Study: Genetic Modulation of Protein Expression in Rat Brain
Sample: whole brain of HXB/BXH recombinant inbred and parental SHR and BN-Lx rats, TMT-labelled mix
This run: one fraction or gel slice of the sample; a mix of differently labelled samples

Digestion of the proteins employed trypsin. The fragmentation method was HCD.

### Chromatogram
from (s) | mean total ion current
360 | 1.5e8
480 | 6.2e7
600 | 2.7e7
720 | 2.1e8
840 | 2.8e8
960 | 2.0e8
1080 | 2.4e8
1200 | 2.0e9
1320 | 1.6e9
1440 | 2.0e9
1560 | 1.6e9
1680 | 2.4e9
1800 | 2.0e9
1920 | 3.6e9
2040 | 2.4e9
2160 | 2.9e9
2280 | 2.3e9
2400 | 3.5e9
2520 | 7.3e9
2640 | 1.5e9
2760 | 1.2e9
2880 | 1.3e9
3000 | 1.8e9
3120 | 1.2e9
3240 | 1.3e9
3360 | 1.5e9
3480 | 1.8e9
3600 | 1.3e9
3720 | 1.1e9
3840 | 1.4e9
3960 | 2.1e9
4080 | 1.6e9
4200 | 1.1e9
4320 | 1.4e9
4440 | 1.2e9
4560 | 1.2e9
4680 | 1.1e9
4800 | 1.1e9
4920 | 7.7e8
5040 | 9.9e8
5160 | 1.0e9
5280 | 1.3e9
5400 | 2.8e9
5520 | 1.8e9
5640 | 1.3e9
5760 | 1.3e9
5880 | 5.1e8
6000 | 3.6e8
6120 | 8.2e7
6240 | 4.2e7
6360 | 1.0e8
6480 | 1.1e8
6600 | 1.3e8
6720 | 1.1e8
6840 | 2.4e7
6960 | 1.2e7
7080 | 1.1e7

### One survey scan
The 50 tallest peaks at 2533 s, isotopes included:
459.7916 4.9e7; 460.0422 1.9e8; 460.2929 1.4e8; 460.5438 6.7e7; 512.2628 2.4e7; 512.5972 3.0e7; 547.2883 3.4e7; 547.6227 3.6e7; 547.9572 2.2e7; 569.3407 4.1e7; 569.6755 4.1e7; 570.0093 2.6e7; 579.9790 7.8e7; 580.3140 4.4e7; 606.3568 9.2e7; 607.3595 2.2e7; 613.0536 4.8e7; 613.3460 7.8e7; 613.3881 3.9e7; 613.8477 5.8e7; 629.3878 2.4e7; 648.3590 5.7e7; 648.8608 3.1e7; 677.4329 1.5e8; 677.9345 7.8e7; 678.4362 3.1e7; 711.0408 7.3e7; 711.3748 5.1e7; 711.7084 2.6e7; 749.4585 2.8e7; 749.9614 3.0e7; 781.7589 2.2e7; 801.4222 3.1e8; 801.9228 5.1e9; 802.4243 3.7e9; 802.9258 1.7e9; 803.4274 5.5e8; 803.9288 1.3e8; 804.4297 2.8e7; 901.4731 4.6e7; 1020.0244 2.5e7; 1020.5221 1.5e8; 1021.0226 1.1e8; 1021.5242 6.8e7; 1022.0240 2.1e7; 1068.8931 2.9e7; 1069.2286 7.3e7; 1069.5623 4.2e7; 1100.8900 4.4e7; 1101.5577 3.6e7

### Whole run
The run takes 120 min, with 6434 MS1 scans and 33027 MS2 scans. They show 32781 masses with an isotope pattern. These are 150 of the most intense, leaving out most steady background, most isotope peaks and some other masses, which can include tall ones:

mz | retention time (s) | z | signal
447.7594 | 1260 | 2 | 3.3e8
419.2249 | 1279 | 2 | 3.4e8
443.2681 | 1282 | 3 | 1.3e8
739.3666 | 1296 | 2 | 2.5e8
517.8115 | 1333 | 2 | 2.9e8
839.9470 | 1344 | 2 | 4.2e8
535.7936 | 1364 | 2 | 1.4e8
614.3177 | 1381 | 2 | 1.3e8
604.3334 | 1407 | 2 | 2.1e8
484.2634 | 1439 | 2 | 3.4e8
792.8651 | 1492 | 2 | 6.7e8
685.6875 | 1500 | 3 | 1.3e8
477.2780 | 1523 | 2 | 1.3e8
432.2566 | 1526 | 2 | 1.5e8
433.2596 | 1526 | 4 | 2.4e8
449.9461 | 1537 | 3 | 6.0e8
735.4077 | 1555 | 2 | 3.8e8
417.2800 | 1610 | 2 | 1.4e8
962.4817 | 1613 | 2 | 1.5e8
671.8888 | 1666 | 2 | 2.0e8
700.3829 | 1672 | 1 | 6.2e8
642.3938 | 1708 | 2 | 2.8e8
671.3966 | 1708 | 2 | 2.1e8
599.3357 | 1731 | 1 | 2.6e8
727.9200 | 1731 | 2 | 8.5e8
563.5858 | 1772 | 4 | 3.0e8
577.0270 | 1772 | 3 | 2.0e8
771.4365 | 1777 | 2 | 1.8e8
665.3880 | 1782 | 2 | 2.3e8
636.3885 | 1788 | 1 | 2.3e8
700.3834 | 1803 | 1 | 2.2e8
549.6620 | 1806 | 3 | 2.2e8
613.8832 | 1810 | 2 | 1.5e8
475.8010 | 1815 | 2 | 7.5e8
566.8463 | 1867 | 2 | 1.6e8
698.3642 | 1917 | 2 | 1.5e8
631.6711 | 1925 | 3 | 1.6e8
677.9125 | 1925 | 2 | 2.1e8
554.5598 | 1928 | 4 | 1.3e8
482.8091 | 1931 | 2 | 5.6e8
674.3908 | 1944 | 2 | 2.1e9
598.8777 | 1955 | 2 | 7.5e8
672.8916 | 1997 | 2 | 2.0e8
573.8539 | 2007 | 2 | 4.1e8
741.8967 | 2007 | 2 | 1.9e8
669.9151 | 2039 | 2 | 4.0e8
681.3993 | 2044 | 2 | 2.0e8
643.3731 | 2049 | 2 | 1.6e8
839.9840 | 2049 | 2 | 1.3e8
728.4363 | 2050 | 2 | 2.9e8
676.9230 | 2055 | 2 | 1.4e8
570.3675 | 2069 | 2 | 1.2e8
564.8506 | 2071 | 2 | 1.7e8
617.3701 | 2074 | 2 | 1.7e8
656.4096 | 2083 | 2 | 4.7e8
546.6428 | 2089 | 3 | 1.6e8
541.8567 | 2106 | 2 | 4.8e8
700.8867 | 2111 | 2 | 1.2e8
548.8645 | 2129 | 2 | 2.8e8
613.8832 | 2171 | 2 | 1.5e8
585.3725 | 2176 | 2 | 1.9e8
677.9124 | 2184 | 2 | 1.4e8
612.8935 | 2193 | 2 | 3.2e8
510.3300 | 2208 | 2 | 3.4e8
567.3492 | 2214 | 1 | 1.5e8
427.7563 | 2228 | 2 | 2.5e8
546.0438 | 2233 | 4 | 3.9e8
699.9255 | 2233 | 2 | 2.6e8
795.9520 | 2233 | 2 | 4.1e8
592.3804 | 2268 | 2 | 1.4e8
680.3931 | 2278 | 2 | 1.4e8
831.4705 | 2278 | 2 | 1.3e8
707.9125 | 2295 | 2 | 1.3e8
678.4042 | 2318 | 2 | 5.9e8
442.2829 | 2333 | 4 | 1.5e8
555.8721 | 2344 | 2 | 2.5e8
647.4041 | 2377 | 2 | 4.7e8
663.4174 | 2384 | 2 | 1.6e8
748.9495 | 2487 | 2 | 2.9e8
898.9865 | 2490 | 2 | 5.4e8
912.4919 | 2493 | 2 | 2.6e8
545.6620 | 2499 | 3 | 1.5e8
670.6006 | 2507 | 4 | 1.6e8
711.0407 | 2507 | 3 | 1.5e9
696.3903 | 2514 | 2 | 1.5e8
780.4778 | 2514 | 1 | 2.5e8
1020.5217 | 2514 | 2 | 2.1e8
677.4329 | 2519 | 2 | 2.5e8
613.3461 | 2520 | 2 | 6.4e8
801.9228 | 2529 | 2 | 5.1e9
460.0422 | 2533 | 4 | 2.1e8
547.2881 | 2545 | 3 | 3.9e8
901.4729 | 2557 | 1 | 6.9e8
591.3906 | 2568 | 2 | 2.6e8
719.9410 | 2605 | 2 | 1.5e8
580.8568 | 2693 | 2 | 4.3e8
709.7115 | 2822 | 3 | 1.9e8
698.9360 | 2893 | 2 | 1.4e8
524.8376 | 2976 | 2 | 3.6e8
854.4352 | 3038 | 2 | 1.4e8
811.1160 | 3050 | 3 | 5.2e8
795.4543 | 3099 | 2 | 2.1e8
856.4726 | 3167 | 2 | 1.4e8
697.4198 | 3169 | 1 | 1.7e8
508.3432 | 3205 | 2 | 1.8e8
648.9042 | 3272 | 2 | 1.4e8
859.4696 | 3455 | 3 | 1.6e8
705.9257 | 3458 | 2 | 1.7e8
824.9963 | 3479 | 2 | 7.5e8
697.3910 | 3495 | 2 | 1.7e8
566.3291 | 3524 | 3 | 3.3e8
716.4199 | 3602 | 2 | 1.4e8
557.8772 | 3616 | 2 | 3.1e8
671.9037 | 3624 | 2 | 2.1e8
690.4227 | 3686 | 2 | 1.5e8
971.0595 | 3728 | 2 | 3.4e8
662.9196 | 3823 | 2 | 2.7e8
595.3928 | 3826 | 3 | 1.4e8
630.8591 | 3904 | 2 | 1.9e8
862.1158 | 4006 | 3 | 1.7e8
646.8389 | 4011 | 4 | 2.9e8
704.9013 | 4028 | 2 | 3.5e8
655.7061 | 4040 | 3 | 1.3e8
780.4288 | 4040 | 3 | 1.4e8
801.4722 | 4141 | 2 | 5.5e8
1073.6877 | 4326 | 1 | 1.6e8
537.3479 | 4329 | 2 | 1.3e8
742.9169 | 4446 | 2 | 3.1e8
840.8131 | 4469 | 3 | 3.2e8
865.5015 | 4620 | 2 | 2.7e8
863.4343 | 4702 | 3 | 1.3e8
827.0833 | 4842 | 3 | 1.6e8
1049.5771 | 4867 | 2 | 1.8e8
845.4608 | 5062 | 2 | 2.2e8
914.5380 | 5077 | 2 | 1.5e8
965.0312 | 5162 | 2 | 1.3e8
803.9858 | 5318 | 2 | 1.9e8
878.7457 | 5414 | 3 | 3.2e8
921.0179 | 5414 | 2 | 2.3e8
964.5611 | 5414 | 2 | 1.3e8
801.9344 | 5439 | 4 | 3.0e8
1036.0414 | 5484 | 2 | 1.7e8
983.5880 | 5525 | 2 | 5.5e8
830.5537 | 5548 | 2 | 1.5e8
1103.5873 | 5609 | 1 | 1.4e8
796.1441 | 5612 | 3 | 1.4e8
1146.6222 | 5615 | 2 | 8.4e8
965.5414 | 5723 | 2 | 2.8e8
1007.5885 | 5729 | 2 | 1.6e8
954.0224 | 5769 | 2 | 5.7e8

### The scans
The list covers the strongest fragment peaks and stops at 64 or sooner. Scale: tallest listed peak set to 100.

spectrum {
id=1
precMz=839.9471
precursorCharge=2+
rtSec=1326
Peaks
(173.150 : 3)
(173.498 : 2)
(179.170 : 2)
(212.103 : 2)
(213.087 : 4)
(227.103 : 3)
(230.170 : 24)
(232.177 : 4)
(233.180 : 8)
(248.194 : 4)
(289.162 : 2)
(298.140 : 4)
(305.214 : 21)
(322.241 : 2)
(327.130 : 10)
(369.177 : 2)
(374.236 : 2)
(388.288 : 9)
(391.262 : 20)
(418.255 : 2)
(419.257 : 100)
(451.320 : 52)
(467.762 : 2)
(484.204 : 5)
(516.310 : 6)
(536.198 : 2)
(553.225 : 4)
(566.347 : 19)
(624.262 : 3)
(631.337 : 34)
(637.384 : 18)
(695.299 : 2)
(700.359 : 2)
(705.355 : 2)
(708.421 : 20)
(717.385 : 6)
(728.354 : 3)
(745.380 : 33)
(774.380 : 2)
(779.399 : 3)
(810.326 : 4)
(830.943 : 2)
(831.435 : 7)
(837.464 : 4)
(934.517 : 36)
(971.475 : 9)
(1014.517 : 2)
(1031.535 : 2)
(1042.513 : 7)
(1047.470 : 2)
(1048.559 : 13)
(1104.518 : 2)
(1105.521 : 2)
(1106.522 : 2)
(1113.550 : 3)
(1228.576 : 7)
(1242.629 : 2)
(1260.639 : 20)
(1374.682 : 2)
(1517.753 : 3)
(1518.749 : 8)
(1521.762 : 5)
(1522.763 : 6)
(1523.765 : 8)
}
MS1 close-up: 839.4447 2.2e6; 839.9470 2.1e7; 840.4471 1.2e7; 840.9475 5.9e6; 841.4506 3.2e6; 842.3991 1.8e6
Suggested sequence: [+304.2071]-NPDNPEAADK[+304.2071]
Match confidence: 99%
Annotation:
mz,ion
419.257,b1
451.320,y1
934.517,y6
631.337,b3
745.380,b4
305.214,intact tag
391.262,a1
708.421,y4
1260.639,y9
566.347,y2
637.384,y3
1048.559,y7
327.130,internal PDN
971.475,b6
831.435,p-NH3++
1228.576,b9
1042.513,b7
717.385,a4
516.310,b2
484.204,internal PEAAD
837.464,y5
298.140,internal PEA
553.225,internal PDNPE
213.087,internal PD
1113.550,b8
624.262,internal PDNPEA
227.103,internal PE
728.354,b4-NH3
467.762,y6++
830.943,p-H2O++
212.103,internal NP
1014.517,a7
369.177,internal PEAA
1031.535,y7-NH3
1242.629,y9-H2O

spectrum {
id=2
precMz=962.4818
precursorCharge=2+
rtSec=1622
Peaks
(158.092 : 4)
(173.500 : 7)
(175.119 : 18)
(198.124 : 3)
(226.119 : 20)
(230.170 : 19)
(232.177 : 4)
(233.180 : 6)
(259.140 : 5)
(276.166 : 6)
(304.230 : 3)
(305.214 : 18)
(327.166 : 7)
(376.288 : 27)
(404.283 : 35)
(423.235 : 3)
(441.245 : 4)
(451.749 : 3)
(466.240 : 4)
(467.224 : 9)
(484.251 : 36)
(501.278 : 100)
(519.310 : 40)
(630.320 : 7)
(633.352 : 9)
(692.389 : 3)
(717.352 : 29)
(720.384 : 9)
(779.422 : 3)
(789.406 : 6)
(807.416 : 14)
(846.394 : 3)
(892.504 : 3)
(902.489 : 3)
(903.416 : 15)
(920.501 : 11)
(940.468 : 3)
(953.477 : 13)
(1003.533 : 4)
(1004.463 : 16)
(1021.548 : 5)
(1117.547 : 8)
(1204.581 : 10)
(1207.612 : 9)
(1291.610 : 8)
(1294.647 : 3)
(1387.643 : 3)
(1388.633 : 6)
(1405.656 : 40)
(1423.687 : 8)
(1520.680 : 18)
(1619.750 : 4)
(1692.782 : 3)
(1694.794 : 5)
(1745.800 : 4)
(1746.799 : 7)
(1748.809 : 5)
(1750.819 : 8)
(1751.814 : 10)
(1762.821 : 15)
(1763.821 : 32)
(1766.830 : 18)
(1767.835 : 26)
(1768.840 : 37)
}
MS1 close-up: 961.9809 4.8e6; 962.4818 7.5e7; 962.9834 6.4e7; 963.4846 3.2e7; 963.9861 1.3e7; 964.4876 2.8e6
Suggested sequence: [+304.2071]-VDNSSLTGESEPQTR
Match confidence: 99%
Annotation:
mz,ion
501.278,y4
1405.656,y13
519.310,b2
484.251,y4-NH3
404.283,b1
717.352,y6
376.288,a1
226.119,internal PQ
305.214,intact tag
1520.680,y14
175.119,y1
1004.463,y9
903.416,y8
807.416,b5
953.477,p-H2O++
920.501,b6
1204.581,y11
633.352,b3
1207.612,b9
720.384,b4
1423.687,b11
1291.610,y12
1117.547,y10
327.166,internal PQT
630.320,y5
789.406,b5-H2O
276.166,y2
1388.633,y13-NH3
1021.548,b7
259.140,y2-NH3
158.092,y1-NH3
1003.533,b7-H2O
1294.647,b10
692.389,a4
198.124,internal PQ-CO
902.489,b6-H2O
779.422,a5
892.504,a6
1387.643,y13-H2O
846.394,y7

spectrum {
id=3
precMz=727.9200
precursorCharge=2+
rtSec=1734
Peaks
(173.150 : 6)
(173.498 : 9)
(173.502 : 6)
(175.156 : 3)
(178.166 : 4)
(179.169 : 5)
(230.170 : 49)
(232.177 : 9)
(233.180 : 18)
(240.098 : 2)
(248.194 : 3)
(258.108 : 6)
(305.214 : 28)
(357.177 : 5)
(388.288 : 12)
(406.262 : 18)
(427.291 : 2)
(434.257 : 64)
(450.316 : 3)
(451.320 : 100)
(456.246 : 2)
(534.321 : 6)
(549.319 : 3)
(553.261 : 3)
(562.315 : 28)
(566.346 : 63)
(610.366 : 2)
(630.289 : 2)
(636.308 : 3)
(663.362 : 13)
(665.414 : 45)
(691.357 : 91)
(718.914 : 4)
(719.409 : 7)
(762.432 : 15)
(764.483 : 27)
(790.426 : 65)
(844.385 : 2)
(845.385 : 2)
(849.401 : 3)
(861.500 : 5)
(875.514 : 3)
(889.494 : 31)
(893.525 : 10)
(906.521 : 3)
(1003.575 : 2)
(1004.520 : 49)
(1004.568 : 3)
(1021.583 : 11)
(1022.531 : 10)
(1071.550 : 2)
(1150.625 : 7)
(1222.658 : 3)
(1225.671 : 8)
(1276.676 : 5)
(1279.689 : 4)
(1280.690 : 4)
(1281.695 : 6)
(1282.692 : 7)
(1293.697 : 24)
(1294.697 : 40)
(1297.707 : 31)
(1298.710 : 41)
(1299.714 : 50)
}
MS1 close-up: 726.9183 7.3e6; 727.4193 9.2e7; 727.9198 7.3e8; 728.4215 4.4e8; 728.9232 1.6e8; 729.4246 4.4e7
Suggested sequence: [+304.2071]-EQEVVDK[+304.2071]
Match confidence: 99%
Annotation:
mz,ion
451.320,y1
691.357,b3
790.426,b4
434.257,b1
566.346,y2
1004.520,b6
665.414,y3
889.494,b5
305.214,intact tag
562.315,b2
764.483,y4
406.262,a1
762.432,a4
663.362,a3
1021.583,y6
893.525,y5
719.409,p-NH3++
258.108,internal QE
534.321,a2
357.177,internal QEV
861.500,a5
718.914,p-H2O++
549.319,y2-NH3
875.514,y5-H2O
1003.575,y6-H2O
240.098,internal QE-H2O
456.246,internal QEVV

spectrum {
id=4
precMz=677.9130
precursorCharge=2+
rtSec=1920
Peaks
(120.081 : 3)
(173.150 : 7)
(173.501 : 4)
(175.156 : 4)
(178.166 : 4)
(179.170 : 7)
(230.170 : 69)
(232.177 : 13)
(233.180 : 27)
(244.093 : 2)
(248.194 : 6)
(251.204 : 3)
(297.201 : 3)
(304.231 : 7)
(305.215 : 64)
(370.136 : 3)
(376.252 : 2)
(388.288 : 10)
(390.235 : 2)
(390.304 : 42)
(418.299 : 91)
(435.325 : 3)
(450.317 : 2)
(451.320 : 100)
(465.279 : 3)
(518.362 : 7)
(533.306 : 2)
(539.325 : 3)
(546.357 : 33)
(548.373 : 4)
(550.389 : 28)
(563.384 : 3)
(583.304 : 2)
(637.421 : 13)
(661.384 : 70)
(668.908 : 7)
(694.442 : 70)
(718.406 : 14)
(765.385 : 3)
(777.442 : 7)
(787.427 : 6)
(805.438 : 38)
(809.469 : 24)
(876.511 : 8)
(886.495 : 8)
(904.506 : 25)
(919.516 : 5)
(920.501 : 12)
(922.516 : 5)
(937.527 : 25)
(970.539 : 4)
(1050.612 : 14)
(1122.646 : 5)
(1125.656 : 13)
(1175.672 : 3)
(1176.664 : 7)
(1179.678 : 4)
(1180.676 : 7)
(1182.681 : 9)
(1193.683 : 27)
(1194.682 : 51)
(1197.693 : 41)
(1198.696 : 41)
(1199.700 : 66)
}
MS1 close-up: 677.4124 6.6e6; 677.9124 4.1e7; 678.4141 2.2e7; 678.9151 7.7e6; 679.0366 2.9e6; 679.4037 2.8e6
Suggested sequence: [+304.2071]-LQDGSVK[+304.2071]
Match confidence: 99%
Annotation:
mz,ion
451.320,y1
418.299,b1
694.442,y4
661.384,b3
305.215,intact tag
390.304,a1
805.438,b5
546.357,b2
550.389,y2
904.506,b6
937.527,y6
809.469,y5
718.406,b4
637.421,y3
920.501,y6-NH3
886.495,b6-H2O
876.511,a6
777.442,a5
668.908,p-H2O++
518.362,a2
787.427,b5-H2O
919.516,y6-H2O
244.093,internal QD

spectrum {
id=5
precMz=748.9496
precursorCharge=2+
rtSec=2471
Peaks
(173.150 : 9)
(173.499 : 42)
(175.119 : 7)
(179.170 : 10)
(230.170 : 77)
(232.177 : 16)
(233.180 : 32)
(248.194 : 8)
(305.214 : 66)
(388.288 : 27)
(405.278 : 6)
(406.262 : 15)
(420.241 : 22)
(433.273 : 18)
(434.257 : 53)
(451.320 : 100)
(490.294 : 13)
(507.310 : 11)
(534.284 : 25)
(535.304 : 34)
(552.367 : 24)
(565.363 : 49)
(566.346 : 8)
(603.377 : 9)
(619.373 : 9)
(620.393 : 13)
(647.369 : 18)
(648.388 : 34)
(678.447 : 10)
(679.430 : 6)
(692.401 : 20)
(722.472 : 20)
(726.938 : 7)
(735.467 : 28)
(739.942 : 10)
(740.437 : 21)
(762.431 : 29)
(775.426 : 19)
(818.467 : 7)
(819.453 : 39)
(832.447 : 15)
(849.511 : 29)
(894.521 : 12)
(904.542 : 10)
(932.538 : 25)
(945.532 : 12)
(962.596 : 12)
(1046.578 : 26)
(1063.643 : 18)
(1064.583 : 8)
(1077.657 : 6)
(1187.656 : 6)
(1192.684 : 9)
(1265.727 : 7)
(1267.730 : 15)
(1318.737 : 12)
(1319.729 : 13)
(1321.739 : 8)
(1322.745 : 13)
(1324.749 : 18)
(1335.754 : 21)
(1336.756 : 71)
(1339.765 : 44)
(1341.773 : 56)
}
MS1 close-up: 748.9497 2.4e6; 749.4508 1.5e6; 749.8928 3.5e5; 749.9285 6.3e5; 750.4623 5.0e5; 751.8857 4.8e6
Suggested sequence: [+304.2071]-ETINGLNK[+304.2071]
Match confidence: 99%
Annotation:
mz,ion
451.320,y1
305.214,intact tag
434.257,b1
565.363,y2
819.453,b5
535.304,b2
648.388,b3
849.511,y5
762.431,b4
735.467,y4
1046.578,b7
932.538,b6
740.437,p-NH3++
1063.643,y7
406.262,a1
620.393,a3
962.596,y6
507.310,a2
904.542,a6
739.942,p-H2O++
678.447,y3

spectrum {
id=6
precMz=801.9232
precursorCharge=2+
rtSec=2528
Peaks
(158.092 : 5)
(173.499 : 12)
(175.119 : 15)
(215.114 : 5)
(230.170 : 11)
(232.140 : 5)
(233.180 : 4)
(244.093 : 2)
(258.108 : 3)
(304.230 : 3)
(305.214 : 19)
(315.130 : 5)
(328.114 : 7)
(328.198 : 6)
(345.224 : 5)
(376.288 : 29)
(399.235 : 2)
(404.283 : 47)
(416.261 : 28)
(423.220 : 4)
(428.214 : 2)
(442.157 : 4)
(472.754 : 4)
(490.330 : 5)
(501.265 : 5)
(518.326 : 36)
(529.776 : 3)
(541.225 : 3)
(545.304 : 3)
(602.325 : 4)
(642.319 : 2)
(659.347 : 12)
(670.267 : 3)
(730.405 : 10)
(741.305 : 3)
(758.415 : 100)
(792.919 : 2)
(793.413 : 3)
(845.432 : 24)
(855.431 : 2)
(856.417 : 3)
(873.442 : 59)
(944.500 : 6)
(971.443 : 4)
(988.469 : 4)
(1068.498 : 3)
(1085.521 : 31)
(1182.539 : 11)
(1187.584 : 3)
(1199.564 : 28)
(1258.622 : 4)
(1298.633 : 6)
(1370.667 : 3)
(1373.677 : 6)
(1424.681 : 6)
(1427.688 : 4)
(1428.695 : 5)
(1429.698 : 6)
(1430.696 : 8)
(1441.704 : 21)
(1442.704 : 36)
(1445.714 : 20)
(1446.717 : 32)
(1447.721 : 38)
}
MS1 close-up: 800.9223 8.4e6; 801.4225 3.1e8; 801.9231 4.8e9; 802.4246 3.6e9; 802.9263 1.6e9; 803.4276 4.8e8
Suggested sequence: [+304.2071]-VNPDDVGGEALGR
Match confidence: 99%
Annotation:
mz,ion
758.415,y8
873.442,y9
404.283,b1
518.326,b2
1085.521,y11
376.288,a1
416.261,y4
1199.564,y12
845.432,b5
305.214,intact tag
175.119,y1
659.347,y7
1182.539,y12-NH3
730.405,b4
328.114,internal PDD
328.198,y3-NH3
944.500,b6
345.224,y3
215.114,y2-NH3
490.330,a2
232.140,y2
158.092,y1-NH3
315.130,internal GGEA
442.157,internal NPDD
988.469,y10
602.325,y6
971.443,y10-NH3
1258.622,b10
1187.584,b9
856.417,y9-NH3
545.304,y5
541.225,internal PDDVGG
793.413,p-NH3++
1068.498,y11-NH3
258.108,internal GEA
855.431,y9-H2O
792.919,p-H2O++
642.319,y7-NH3
244.093,internal GGE
399.235,y4-NH3

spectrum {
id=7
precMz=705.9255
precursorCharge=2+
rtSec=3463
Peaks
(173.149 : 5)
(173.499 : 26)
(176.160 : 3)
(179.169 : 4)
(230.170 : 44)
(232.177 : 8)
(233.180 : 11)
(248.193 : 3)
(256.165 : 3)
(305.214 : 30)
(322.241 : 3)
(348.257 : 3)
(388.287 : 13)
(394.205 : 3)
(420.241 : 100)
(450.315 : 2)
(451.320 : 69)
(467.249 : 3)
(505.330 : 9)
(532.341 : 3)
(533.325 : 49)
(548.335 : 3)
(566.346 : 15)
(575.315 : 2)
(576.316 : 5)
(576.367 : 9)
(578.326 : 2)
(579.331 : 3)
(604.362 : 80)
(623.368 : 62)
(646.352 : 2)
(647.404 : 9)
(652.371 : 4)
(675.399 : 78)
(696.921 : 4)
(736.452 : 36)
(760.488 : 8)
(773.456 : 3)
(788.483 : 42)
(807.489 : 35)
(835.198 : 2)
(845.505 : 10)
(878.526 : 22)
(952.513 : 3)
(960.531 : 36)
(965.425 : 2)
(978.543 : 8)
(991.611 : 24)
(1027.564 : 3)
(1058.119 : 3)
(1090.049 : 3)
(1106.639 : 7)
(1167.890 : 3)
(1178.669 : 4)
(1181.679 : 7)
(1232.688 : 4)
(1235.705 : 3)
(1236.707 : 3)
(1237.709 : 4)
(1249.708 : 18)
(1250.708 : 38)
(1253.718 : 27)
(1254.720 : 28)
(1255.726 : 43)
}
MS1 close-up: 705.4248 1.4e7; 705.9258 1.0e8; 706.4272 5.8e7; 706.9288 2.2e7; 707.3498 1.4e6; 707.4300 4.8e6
Suggested sequence: [+304.2071]-DLAALGDK[+304.2071]
Match confidence: 99%
Annotation:
mz,ion
420.241,b1
604.362,b3
675.399,b4
451.320,y1
623.368,y3
533.325,b2
788.483,b5
736.452,y4
960.531,b7
807.489,y5
305.214,intact tag
991.611,y7
878.526,y6
566.346,y2
845.505,b6
647.404,a4
505.330,a2
576.367,a3
760.488,a5
696.921,p-H2O++
548.335,y2-H2O
256.165,internal LAA

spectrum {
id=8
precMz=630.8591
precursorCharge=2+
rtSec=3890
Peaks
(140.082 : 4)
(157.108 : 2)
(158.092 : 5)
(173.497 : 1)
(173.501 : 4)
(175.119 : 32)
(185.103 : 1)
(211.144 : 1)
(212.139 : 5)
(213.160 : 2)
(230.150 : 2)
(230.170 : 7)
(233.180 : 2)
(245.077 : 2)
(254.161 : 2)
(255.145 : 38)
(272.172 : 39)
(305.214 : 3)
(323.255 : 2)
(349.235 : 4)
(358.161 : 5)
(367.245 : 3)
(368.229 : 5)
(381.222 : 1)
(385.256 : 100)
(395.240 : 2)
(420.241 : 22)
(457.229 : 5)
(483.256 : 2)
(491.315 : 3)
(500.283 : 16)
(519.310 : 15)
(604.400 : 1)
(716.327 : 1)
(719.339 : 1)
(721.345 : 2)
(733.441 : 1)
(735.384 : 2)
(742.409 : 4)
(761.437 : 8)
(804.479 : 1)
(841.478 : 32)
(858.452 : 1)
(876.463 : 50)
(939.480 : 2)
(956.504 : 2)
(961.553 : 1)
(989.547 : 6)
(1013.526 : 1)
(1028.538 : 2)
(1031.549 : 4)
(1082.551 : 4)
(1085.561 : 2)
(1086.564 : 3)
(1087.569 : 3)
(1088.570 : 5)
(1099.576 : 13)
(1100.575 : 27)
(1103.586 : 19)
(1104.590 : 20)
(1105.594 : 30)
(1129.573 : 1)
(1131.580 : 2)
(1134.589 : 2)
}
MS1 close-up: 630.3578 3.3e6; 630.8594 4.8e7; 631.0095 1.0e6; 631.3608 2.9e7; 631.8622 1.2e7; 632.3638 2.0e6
Suggested sequence: [+304.2071]-DVLEDIPR
Match confidence: 99%
Annotation:
mz,ion
385.256,y3
876.463,b5
272.172,y2
255.145,y2-NH3
841.478,y7
175.119,y1
420.241,b1
500.283,y4
519.310,b2
761.437,b4
989.547,b6
158.092,y1-NH3
358.161,internal LED
457.229,internal VLED
368.229,y3-NH3
742.409,y6
491.315,a2
305.214,intact tag
367.245,y3-H2O
483.256,y4-NH3
254.161,y2-H2O
213.160,internal VL
245.077,internal ED
157.108,y1-H2O
733.441,a4
961.553,a6
211.144,internal IP
604.400,a3
858.452,b5-H2O

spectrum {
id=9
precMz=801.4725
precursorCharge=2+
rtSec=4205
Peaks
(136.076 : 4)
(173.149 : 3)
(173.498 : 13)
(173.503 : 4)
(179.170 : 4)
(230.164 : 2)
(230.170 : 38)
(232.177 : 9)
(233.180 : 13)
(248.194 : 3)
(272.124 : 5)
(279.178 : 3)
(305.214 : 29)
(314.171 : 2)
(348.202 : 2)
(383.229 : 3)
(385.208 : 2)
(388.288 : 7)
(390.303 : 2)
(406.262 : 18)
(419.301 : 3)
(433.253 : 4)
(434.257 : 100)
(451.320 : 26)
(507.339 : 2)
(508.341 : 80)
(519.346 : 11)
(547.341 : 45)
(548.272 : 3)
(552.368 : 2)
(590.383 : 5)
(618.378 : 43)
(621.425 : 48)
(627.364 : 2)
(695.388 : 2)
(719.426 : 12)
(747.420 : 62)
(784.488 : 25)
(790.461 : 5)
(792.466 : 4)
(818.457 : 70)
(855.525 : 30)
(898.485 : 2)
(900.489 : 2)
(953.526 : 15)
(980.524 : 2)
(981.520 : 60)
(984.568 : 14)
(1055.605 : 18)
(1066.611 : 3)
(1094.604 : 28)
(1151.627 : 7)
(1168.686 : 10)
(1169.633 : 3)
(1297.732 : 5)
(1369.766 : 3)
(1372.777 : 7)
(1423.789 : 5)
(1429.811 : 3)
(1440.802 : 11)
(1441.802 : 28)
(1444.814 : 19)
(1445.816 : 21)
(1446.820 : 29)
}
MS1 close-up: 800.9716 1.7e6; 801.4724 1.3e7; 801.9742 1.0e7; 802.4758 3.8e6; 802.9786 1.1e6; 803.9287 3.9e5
Suggested sequence: [+304.2071]-EIAEAYLGK[+304.2071]
Match confidence: 99%
Annotation:
mz,ion
434.257,b1
508.341,y2
818.457,b5
747.420,b4
981.520,b6
621.425,y3
547.341,b2
618.378,b3
855.525,y5
305.214,intact tag
1094.604,b7
451.320,y1
784.488,y4
1055.605,y7
406.262,a1
953.526,a6
984.568,y6
719.426,a4
519.346,a2
1168.686,y8
1151.627,b8
272.124,internal AEA
590.383,a3
790.461,a5
792.466,p-H2O++
136.076,imm. Y
1066.611,a7
385.208,internal IAEA
314.171,internal IAE

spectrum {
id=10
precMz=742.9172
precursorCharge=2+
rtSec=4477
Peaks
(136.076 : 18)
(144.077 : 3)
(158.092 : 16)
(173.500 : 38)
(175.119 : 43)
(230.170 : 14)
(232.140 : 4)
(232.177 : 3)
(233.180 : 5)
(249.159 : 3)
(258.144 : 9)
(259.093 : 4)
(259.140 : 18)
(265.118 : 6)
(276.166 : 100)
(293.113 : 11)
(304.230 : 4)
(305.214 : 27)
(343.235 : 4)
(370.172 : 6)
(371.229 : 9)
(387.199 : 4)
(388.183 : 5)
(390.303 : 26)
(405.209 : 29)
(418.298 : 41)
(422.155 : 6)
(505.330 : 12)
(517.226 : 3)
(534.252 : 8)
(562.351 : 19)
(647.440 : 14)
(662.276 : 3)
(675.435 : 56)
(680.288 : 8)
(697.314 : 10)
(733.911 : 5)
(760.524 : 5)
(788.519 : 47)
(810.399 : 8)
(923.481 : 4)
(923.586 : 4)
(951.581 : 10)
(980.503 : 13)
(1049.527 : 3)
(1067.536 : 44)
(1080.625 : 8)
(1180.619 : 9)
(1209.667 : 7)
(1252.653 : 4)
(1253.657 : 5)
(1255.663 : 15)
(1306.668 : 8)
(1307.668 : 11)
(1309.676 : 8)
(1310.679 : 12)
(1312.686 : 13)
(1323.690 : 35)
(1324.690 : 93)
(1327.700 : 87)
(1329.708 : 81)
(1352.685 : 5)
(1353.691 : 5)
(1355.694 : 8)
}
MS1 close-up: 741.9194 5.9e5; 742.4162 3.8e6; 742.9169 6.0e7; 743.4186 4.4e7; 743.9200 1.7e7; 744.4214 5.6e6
Suggested sequence: [+304.2071]-ISGLIYEETR
Match confidence: 99%
Annotation:
mz,ion
276.166,y2
675.435,b4
788.519,b5
1067.536,y9
175.119,y1
418.298,b1
405.209,y3
305.214,intact tag
390.303,a1
562.351,b3
259.140,y2-NH3
136.076,imm. Y
158.092,y1-NH3
647.440,a4
980.503,y8
505.330,b2
293.113,internal YE
697.314,y5
951.581,b6
371.229,internal SGLI
258.144,internal SGL
810.399,y6
1080.625,b7
534.252,y4
680.288,y5-NH3
1209.667,b8
265.118,internal YE-CO
422.155,internal YEE
733.911,p-H2O++
388.183,y3-NH3
760.524,a5
387.199,y3-H2O
259.093,internal EE
923.481,y7
923.586,a6
517.226,y4-NH3
1049.527,y9-H2O

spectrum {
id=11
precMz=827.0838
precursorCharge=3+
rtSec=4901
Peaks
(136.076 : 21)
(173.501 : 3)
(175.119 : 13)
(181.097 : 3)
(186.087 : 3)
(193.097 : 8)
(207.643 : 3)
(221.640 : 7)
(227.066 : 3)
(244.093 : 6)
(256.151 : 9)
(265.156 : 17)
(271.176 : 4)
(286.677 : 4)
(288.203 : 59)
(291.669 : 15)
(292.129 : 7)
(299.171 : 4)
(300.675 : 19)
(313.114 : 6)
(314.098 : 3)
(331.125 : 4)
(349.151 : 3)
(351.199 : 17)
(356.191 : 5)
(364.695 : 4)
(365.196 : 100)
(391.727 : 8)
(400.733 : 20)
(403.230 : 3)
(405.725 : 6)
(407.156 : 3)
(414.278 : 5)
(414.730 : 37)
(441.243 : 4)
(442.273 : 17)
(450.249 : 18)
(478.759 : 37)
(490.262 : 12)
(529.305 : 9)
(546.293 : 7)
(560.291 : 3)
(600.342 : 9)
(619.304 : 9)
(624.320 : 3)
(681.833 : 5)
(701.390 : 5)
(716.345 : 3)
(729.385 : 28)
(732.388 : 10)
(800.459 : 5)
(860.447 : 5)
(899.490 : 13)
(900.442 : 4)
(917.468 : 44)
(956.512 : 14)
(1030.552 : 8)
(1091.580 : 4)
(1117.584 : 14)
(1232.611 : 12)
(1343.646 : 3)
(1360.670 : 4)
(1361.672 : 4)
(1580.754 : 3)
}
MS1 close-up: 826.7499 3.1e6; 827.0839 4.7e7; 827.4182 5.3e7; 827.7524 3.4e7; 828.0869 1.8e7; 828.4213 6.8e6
Suggested sequence: [+304.2071]-HSAEVAGYQDSIGQLESDLR
Match confidence: 99%
Annotation:
mz,ion
365.196,b4++
288.203,y2
917.468,y8
414.730,b5++
478.759,b7++
729.385,b4
136.076,imm. Y
300.675,b3++
450.249,b6++
265.156,b2++
442.273,b1
291.669,b3-H2O++
1117.584,y10
956.512,b7
175.119,y1
899.490,b6
1232.611,y11
490.262,y4
732.388,y6
619.304,y5
600.342,b3
256.151,b2-H2O++
529.305,b2
1030.552,y9
292.129,internal YQ
221.640,b1++
405.725,b5-H2O++
313.114,internal QDS-H2O
244.093,internal QD
860.447,y7
414.278,a1
356.191,b4-H2O++
701.390,a4
681.833,b10++
1361.672,y12 isotope
1360.670,y12
441.243,b6-H2O++
900.442,y8-NH3
271.176,y2-NH3
331.125,internal QDS
299.171,internal IGQ
624.320,b9++
1343.646,y12-NH3
560.291,b8++
403.230,y3
716.345,b11-H2O++
407.156,internal YQD
186.087,internal GQ
1580.754,y14
349.151,internal GYQ

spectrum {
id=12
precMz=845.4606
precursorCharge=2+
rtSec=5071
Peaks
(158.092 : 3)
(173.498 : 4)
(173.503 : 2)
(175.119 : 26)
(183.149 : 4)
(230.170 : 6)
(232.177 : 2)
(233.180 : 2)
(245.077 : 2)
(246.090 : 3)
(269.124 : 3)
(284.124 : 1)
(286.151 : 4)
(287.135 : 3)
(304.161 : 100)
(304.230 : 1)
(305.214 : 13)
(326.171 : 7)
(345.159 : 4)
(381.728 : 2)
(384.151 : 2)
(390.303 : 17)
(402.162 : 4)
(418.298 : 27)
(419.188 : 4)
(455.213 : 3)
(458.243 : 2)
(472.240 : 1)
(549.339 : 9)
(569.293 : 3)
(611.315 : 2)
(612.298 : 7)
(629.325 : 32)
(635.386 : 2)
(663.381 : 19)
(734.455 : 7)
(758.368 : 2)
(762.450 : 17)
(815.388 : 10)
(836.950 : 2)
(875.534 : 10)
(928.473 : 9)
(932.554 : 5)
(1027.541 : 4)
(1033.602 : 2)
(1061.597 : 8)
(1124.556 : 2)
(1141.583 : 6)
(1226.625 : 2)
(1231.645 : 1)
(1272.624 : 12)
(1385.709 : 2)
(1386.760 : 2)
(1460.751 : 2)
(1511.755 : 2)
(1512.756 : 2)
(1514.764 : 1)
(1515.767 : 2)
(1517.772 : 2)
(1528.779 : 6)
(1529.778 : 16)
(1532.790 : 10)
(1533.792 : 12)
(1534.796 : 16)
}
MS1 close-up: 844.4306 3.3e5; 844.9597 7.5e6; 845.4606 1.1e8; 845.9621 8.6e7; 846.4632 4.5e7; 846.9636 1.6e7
Suggested sequence: [+304.2071]-IMNVIGEPIDER
Match confidence: 99%
Annotation:
mz,ion
304.161,y2
629.325,y5
418.298,b1
175.119,y1
663.381,b3
762.450,b4
390.303,a1
305.214,intact tag
1272.624,y11
875.534,b5
815.388,y7
549.339,b2
928.473,y8
1061.597,b7
612.298,y5-NH3
734.455,a4
326.171,internal PID
1141.583,y10
932.554,b6
1027.541,y9
402.162,y3-NH3
286.151,y2-H2O
345.159,internal MNV
419.188,y3
287.135,y2-NH3
455.213,internal EPID
246.090,internal MN
158.092,y1-NH3
1033.602,a7
1386.760,b10
836.950,p-NH3++
458.243,internal MNVI
245.077,internal DE
635.386,a3
758.368,y6
1124.556,y10-NH3
611.315,y5-H2O
284.124,internal GEP

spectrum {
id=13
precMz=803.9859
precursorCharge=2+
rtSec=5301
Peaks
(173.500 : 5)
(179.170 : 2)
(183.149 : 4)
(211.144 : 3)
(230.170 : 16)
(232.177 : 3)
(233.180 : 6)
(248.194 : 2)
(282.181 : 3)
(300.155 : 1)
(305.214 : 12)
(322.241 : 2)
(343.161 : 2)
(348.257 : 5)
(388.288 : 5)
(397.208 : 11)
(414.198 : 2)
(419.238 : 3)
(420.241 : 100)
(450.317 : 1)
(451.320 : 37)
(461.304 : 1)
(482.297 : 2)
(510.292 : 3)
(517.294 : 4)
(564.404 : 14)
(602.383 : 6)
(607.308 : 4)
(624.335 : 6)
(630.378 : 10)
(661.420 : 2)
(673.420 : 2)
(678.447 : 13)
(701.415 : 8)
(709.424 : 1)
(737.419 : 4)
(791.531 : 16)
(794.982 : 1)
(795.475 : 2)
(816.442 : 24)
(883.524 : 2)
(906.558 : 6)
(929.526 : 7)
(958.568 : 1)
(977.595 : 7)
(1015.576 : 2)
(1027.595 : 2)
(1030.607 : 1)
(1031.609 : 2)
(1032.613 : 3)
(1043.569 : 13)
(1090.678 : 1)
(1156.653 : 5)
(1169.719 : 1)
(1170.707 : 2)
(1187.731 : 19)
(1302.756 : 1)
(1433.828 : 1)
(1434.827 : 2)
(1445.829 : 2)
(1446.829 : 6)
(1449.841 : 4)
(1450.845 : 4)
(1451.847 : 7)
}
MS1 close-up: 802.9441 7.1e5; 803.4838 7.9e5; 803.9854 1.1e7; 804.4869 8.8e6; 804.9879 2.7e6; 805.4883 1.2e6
Suggested sequence: [+304.2071]-DPLADLNIK[+304.2071]
Match confidence: 99%
Annotation:
mz,ion
420.241,b1
451.320,y1
816.442,b5
1187.731,y8
791.531,y4
564.404,y2
678.447,y3
1043.569,b7
305.214,intact tag
397.208,internal PLAD
630.378,b3
701.415,b4
977.595,y6
929.526,b6
906.558,y5
602.383,a3
624.335,internal PLADLN
1156.653,b8
517.294,b2
183.149,internal PL-CO
211.144,internal PL
282.181,internal PLA
510.292,internal PLADL
795.475,p-NH3++
1015.576,a7
1170.707,y8-NH3
673.420,a4
343.161,internal DLN
414.198,internal ADLN
661.420,y3-NH3
794.982,p-H2O++
1090.678,y7
300.155,internal LAD
1169.719,y8-H2O

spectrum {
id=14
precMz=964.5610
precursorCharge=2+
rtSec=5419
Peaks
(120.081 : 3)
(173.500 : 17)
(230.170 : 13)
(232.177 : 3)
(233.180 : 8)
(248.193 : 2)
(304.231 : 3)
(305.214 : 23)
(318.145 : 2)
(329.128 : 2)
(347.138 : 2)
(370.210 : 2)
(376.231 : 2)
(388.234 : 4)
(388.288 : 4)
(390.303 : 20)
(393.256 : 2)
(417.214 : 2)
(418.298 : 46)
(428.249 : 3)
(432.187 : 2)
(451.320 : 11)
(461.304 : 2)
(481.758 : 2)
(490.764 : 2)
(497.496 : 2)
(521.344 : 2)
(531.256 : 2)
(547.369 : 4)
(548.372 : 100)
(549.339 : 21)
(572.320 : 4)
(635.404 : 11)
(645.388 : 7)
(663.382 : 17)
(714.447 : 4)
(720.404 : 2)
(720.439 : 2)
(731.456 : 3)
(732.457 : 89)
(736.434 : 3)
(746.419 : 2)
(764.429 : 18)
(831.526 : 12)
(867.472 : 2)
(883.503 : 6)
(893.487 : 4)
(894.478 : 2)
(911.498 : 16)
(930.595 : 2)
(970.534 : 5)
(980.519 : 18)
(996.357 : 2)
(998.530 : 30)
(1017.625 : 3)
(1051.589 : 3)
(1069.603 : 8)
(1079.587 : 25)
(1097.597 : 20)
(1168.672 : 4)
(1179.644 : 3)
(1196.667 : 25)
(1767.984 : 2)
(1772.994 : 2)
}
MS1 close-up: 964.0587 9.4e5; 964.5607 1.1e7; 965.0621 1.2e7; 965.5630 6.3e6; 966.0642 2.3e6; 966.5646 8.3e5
Suggested sequence: [+304.2071]-IMNTFSVVPSPK[+304.2071]
Match confidence: 99%
Annotation:
mz,ion
548.372,y2
732.457,y4
418.298,b1
998.530,b6
1196.667,b8
1079.587,b7-H2O
305.214,intact tag
549.339,b2
1097.597,b7
390.303,a1
980.519,b6-H2O
764.429,b4
663.382,b3
911.498,b5
831.526,y5
635.404,y3
451.320,y1
1069.603,a7
883.503,a5
970.534,a6
714.447,y4-H2O
893.487,b5-H2O
1168.672,a8
736.434,a4
1179.644,b8-NH3
1017.625,y7
120.081,imm. F
521.344,a2
746.419,b4-H2O
347.138,internal MNT
894.478,b5-NH3
930.595,y6
329.128,internal MNT-H2O

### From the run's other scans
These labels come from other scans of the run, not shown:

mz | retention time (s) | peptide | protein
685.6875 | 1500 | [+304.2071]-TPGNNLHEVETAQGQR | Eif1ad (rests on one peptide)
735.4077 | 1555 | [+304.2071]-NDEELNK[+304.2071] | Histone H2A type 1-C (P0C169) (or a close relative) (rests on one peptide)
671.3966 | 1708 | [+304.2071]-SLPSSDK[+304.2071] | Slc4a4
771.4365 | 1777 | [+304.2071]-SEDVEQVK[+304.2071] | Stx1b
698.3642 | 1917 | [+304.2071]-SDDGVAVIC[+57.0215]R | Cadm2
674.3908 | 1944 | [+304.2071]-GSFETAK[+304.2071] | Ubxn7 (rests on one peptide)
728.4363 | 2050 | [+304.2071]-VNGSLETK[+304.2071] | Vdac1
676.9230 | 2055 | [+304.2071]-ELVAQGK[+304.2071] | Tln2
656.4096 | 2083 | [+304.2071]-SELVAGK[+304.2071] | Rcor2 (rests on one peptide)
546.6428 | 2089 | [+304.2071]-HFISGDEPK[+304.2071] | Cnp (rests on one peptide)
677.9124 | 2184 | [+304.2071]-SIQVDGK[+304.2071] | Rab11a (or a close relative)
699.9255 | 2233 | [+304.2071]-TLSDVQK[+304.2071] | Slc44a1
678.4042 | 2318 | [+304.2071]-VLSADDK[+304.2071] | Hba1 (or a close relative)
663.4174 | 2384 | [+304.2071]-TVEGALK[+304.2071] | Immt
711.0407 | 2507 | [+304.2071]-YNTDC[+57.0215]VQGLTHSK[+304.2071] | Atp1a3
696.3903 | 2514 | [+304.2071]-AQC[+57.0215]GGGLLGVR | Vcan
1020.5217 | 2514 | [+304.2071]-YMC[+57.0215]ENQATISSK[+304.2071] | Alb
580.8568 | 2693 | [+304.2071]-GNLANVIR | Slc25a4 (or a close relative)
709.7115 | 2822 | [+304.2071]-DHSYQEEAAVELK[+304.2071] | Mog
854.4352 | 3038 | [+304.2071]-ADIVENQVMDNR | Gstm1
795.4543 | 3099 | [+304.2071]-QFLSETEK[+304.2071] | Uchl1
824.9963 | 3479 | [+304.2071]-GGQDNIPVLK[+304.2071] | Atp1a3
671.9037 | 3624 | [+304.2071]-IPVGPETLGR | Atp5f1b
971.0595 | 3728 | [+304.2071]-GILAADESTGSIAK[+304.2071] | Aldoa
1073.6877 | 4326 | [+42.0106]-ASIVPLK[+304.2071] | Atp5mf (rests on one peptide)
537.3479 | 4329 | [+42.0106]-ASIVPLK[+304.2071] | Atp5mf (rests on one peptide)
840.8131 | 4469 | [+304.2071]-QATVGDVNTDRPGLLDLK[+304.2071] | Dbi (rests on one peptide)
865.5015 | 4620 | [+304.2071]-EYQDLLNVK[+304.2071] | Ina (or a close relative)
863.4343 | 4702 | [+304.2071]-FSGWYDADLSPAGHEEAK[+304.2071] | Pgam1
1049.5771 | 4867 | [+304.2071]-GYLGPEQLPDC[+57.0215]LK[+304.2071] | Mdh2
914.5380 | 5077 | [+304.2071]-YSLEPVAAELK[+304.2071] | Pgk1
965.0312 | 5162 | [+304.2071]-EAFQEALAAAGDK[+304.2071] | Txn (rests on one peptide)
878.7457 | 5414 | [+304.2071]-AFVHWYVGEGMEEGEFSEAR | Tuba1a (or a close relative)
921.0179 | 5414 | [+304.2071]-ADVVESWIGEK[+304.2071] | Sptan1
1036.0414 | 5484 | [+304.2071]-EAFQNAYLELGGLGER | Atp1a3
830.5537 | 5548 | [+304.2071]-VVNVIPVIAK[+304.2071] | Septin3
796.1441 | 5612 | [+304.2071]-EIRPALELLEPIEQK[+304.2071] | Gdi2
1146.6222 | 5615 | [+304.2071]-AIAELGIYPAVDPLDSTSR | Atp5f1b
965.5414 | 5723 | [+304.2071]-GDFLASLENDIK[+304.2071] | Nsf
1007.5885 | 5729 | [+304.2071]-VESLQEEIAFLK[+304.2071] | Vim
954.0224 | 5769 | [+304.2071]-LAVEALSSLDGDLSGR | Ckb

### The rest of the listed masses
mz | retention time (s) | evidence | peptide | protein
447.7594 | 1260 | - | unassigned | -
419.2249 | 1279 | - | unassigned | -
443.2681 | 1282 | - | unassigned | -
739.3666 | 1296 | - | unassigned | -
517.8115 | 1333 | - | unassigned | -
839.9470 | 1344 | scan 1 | [+304.2071]-NPDNPEAADK[+304.2071] | Dnajc5
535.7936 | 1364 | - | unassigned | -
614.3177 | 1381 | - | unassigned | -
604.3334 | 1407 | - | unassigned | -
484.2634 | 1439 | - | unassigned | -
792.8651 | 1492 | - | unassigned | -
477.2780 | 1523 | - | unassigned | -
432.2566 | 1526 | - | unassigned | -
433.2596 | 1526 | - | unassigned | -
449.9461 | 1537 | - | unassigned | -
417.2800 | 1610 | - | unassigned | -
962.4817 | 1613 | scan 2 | [+304.2071]-VDNSSLTGESEPQTR | Atp1a3 (or a close relative)
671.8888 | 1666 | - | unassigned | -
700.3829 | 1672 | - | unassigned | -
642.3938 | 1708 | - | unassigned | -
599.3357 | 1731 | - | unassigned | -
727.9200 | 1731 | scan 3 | [+304.2071]-EQEVVDK[+304.2071] | S100b
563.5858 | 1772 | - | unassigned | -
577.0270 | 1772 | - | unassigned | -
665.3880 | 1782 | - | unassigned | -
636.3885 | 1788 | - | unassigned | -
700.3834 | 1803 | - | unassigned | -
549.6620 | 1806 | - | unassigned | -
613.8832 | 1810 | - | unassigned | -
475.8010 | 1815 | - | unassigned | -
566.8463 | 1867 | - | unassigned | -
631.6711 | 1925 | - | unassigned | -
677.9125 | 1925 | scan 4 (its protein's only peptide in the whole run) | [+304.2071]-LQDGSVK[+304.2071] | Pcmt1 (rests on one peptide)
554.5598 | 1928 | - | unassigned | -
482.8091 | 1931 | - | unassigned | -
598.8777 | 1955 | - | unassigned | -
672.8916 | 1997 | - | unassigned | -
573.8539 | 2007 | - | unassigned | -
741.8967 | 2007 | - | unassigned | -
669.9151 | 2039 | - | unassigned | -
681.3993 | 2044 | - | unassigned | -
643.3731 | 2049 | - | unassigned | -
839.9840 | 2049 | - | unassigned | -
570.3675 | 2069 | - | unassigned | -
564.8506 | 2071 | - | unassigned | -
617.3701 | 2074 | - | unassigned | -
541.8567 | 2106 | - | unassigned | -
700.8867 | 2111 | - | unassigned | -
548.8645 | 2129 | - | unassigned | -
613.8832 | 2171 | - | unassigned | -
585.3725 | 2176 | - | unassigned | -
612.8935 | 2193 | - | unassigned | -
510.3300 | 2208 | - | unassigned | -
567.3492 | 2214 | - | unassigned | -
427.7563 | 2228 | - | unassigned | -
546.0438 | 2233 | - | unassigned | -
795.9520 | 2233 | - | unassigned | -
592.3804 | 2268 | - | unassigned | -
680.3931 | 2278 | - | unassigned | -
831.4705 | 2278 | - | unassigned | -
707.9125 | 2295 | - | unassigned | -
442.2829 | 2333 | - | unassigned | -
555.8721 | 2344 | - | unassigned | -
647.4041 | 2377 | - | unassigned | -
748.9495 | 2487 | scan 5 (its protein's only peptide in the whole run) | [+304.2071]-ETINGLNK[+304.2071] | Ngly1 (rests on one peptide)
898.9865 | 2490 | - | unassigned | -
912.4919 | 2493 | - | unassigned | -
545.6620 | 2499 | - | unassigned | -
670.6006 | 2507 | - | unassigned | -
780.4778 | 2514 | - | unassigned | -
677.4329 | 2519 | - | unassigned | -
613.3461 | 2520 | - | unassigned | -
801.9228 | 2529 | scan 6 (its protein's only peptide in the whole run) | [+304.2071]-VNPDDVGGEALGR | Hbb (or a close relative) (rests on one peptide)
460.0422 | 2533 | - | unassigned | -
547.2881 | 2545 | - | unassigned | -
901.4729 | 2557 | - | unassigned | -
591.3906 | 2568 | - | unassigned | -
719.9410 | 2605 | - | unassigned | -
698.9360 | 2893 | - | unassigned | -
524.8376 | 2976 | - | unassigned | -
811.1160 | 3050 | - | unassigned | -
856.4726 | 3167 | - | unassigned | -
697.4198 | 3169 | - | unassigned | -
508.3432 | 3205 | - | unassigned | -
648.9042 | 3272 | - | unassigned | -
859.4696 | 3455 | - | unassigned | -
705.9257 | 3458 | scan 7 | [+304.2071]-DLAALGDK[+304.2071] | Sptan1
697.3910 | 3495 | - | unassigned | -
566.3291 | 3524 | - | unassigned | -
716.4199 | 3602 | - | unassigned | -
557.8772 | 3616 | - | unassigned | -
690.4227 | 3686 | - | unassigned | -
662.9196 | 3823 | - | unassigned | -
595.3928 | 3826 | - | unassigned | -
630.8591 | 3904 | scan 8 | [+304.2071]-DVLEDIPR | Map2
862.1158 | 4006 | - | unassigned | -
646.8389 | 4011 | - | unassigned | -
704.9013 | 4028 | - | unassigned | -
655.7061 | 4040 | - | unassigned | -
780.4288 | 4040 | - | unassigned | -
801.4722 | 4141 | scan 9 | [+304.2071]-EIAEAYLGK[+304.2071] | Hspa8
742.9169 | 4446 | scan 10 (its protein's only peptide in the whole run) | [+304.2071]-ISGLIYEETR | H4c2 (rests on one peptide)
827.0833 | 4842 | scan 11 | [+304.2071]-HSAEVAGYQDSIGQLESDLR | Ina
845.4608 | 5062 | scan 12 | [+304.2071]-IMNVIGEPIDER | Atp5f1b
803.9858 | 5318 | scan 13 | [+304.2071]-DPLADLNIK[+304.2071] | Snap91
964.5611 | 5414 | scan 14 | [+304.2071]-IMNTFSVVPSPK[+304.2071] | Tubb5 (or a close relative)
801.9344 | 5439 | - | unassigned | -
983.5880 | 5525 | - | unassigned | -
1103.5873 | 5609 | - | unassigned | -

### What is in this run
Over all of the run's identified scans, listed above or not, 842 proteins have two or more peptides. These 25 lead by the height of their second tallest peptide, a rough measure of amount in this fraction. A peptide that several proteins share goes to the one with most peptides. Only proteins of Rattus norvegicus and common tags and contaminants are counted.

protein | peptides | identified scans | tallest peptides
Sodium/potassium-transporting ATPase subunit alpha-3 (Atp1a3, P06687) | 10 | 41 | 1.5e9 7.5e8 1.7e8
Tubulin alpha-1A chain (Tuba1a, P68370) (or a close relative) | 8 | 115 | 6.2e8 3.2e8 4.5e7
ADP/ATP translocase 1 (Slc25a4, Q05962) | 4 | 24 | 4.3e8 2.6e8 2.0e7
ATP synthase F(1) complex catalytic subunit beta, mitochondrial (Atp5f1b, P10719) | 9 | 85 | 8.4e8 2.2e8 2.1e8
Albumin (Alb, P02770) | 9 | 45 | 2.6e8 2.1e8 3.0e7
Spectrin alpha chain, non-erythrocytic 1 (Sptan1, P16086) | 13 | 43 | 2.3e8 1.7e8 6.9e7
Alpha-internexin (Ina, P23565) | 12 | 49 | 2.7e8 1.6e8 2.1e7
Tubulin beta-5 chain (Tubb5, P69897) | 9 | 41 | 1.7e9 1.3e8 2.8e7
Phosphoglycerate mutase 1 (Pgam1, P25113) | 4 | 10 | 1.6e8 1.3e8 0
Microtubule-associated protein 2 (Map2, P15146) | 14 | 36 | 1.9e8 1.0e8 6.2e7
Syntaxin-1B (Stx1b, P61265) | 8 | 19 | 1.8e8 9.9e7 8.8e6
Spectrin beta chain (Sptbn1, A6JQC5) | 23 | 73 | 1.2e8 8.9e7 8.9e7
Malate dehydrogenase, mitochondrial (Mdh2, P04636) | 7 | 32 | 1.8e8 7.5e7 2.8e7
Phosphoglycerate kinase 1 (Pgk1, P16617) | 4 | 25 | 1.5e8 7.3e7 9.6e5
MICOS complex subunit Mic60 (Immt, Q3KR86) | 3 | 10 | 1.6e8 7.1e7 2.1e6
Triosephosphate isomerase (Tpi1, P48500) | 2 | 12 | 9.8e7 6.9e7
Non-selective voltage-gated ion channel VDAC1 (Vdac1, Q9Z2L0) | 4 | 6 | 2.9e8 6.8e7 2.4e6
Clathrin coat assembly protein AP180 (Snap91, Q05140) | 3 | 10 | 1.9e8 5.8e7 1.5e6
Glyceraldehyde-3-phosphate dehydrogenase (Gapdh, P04797) | 5 | 102 | 7.0e7 5.7e7 3.3e6
Actin, cytoplasmic 2 (Actg1, P63259) | 8 | 30 | 1.1e8 5.5e7 2.5e7
Neural cell adhesion molecule 1 (Ncam1, P13596) | 5 | 23 | 5.0e7 4.8e7 2.4e7
Microtubule-associated protein 6 (Map6, Q63560) | 8 | 23 | 7.3e7 4.7e7 3.4e7
Heat shock protein HSP 90-alpha (Hsp90aa1, P82995) | 4 | 21 | 6.8e7 4.7e7 3.0e7
Cytoplasmic dynein 1 heavy chain 1 (Dync1h1, P38650) | 21 | 60 | 6.0e7 4.6e7 3.9e7
Glutathione S-transferase Mu 1 (Gstm1, P04905) | 2 | 15 | 1.4e8 4.6e7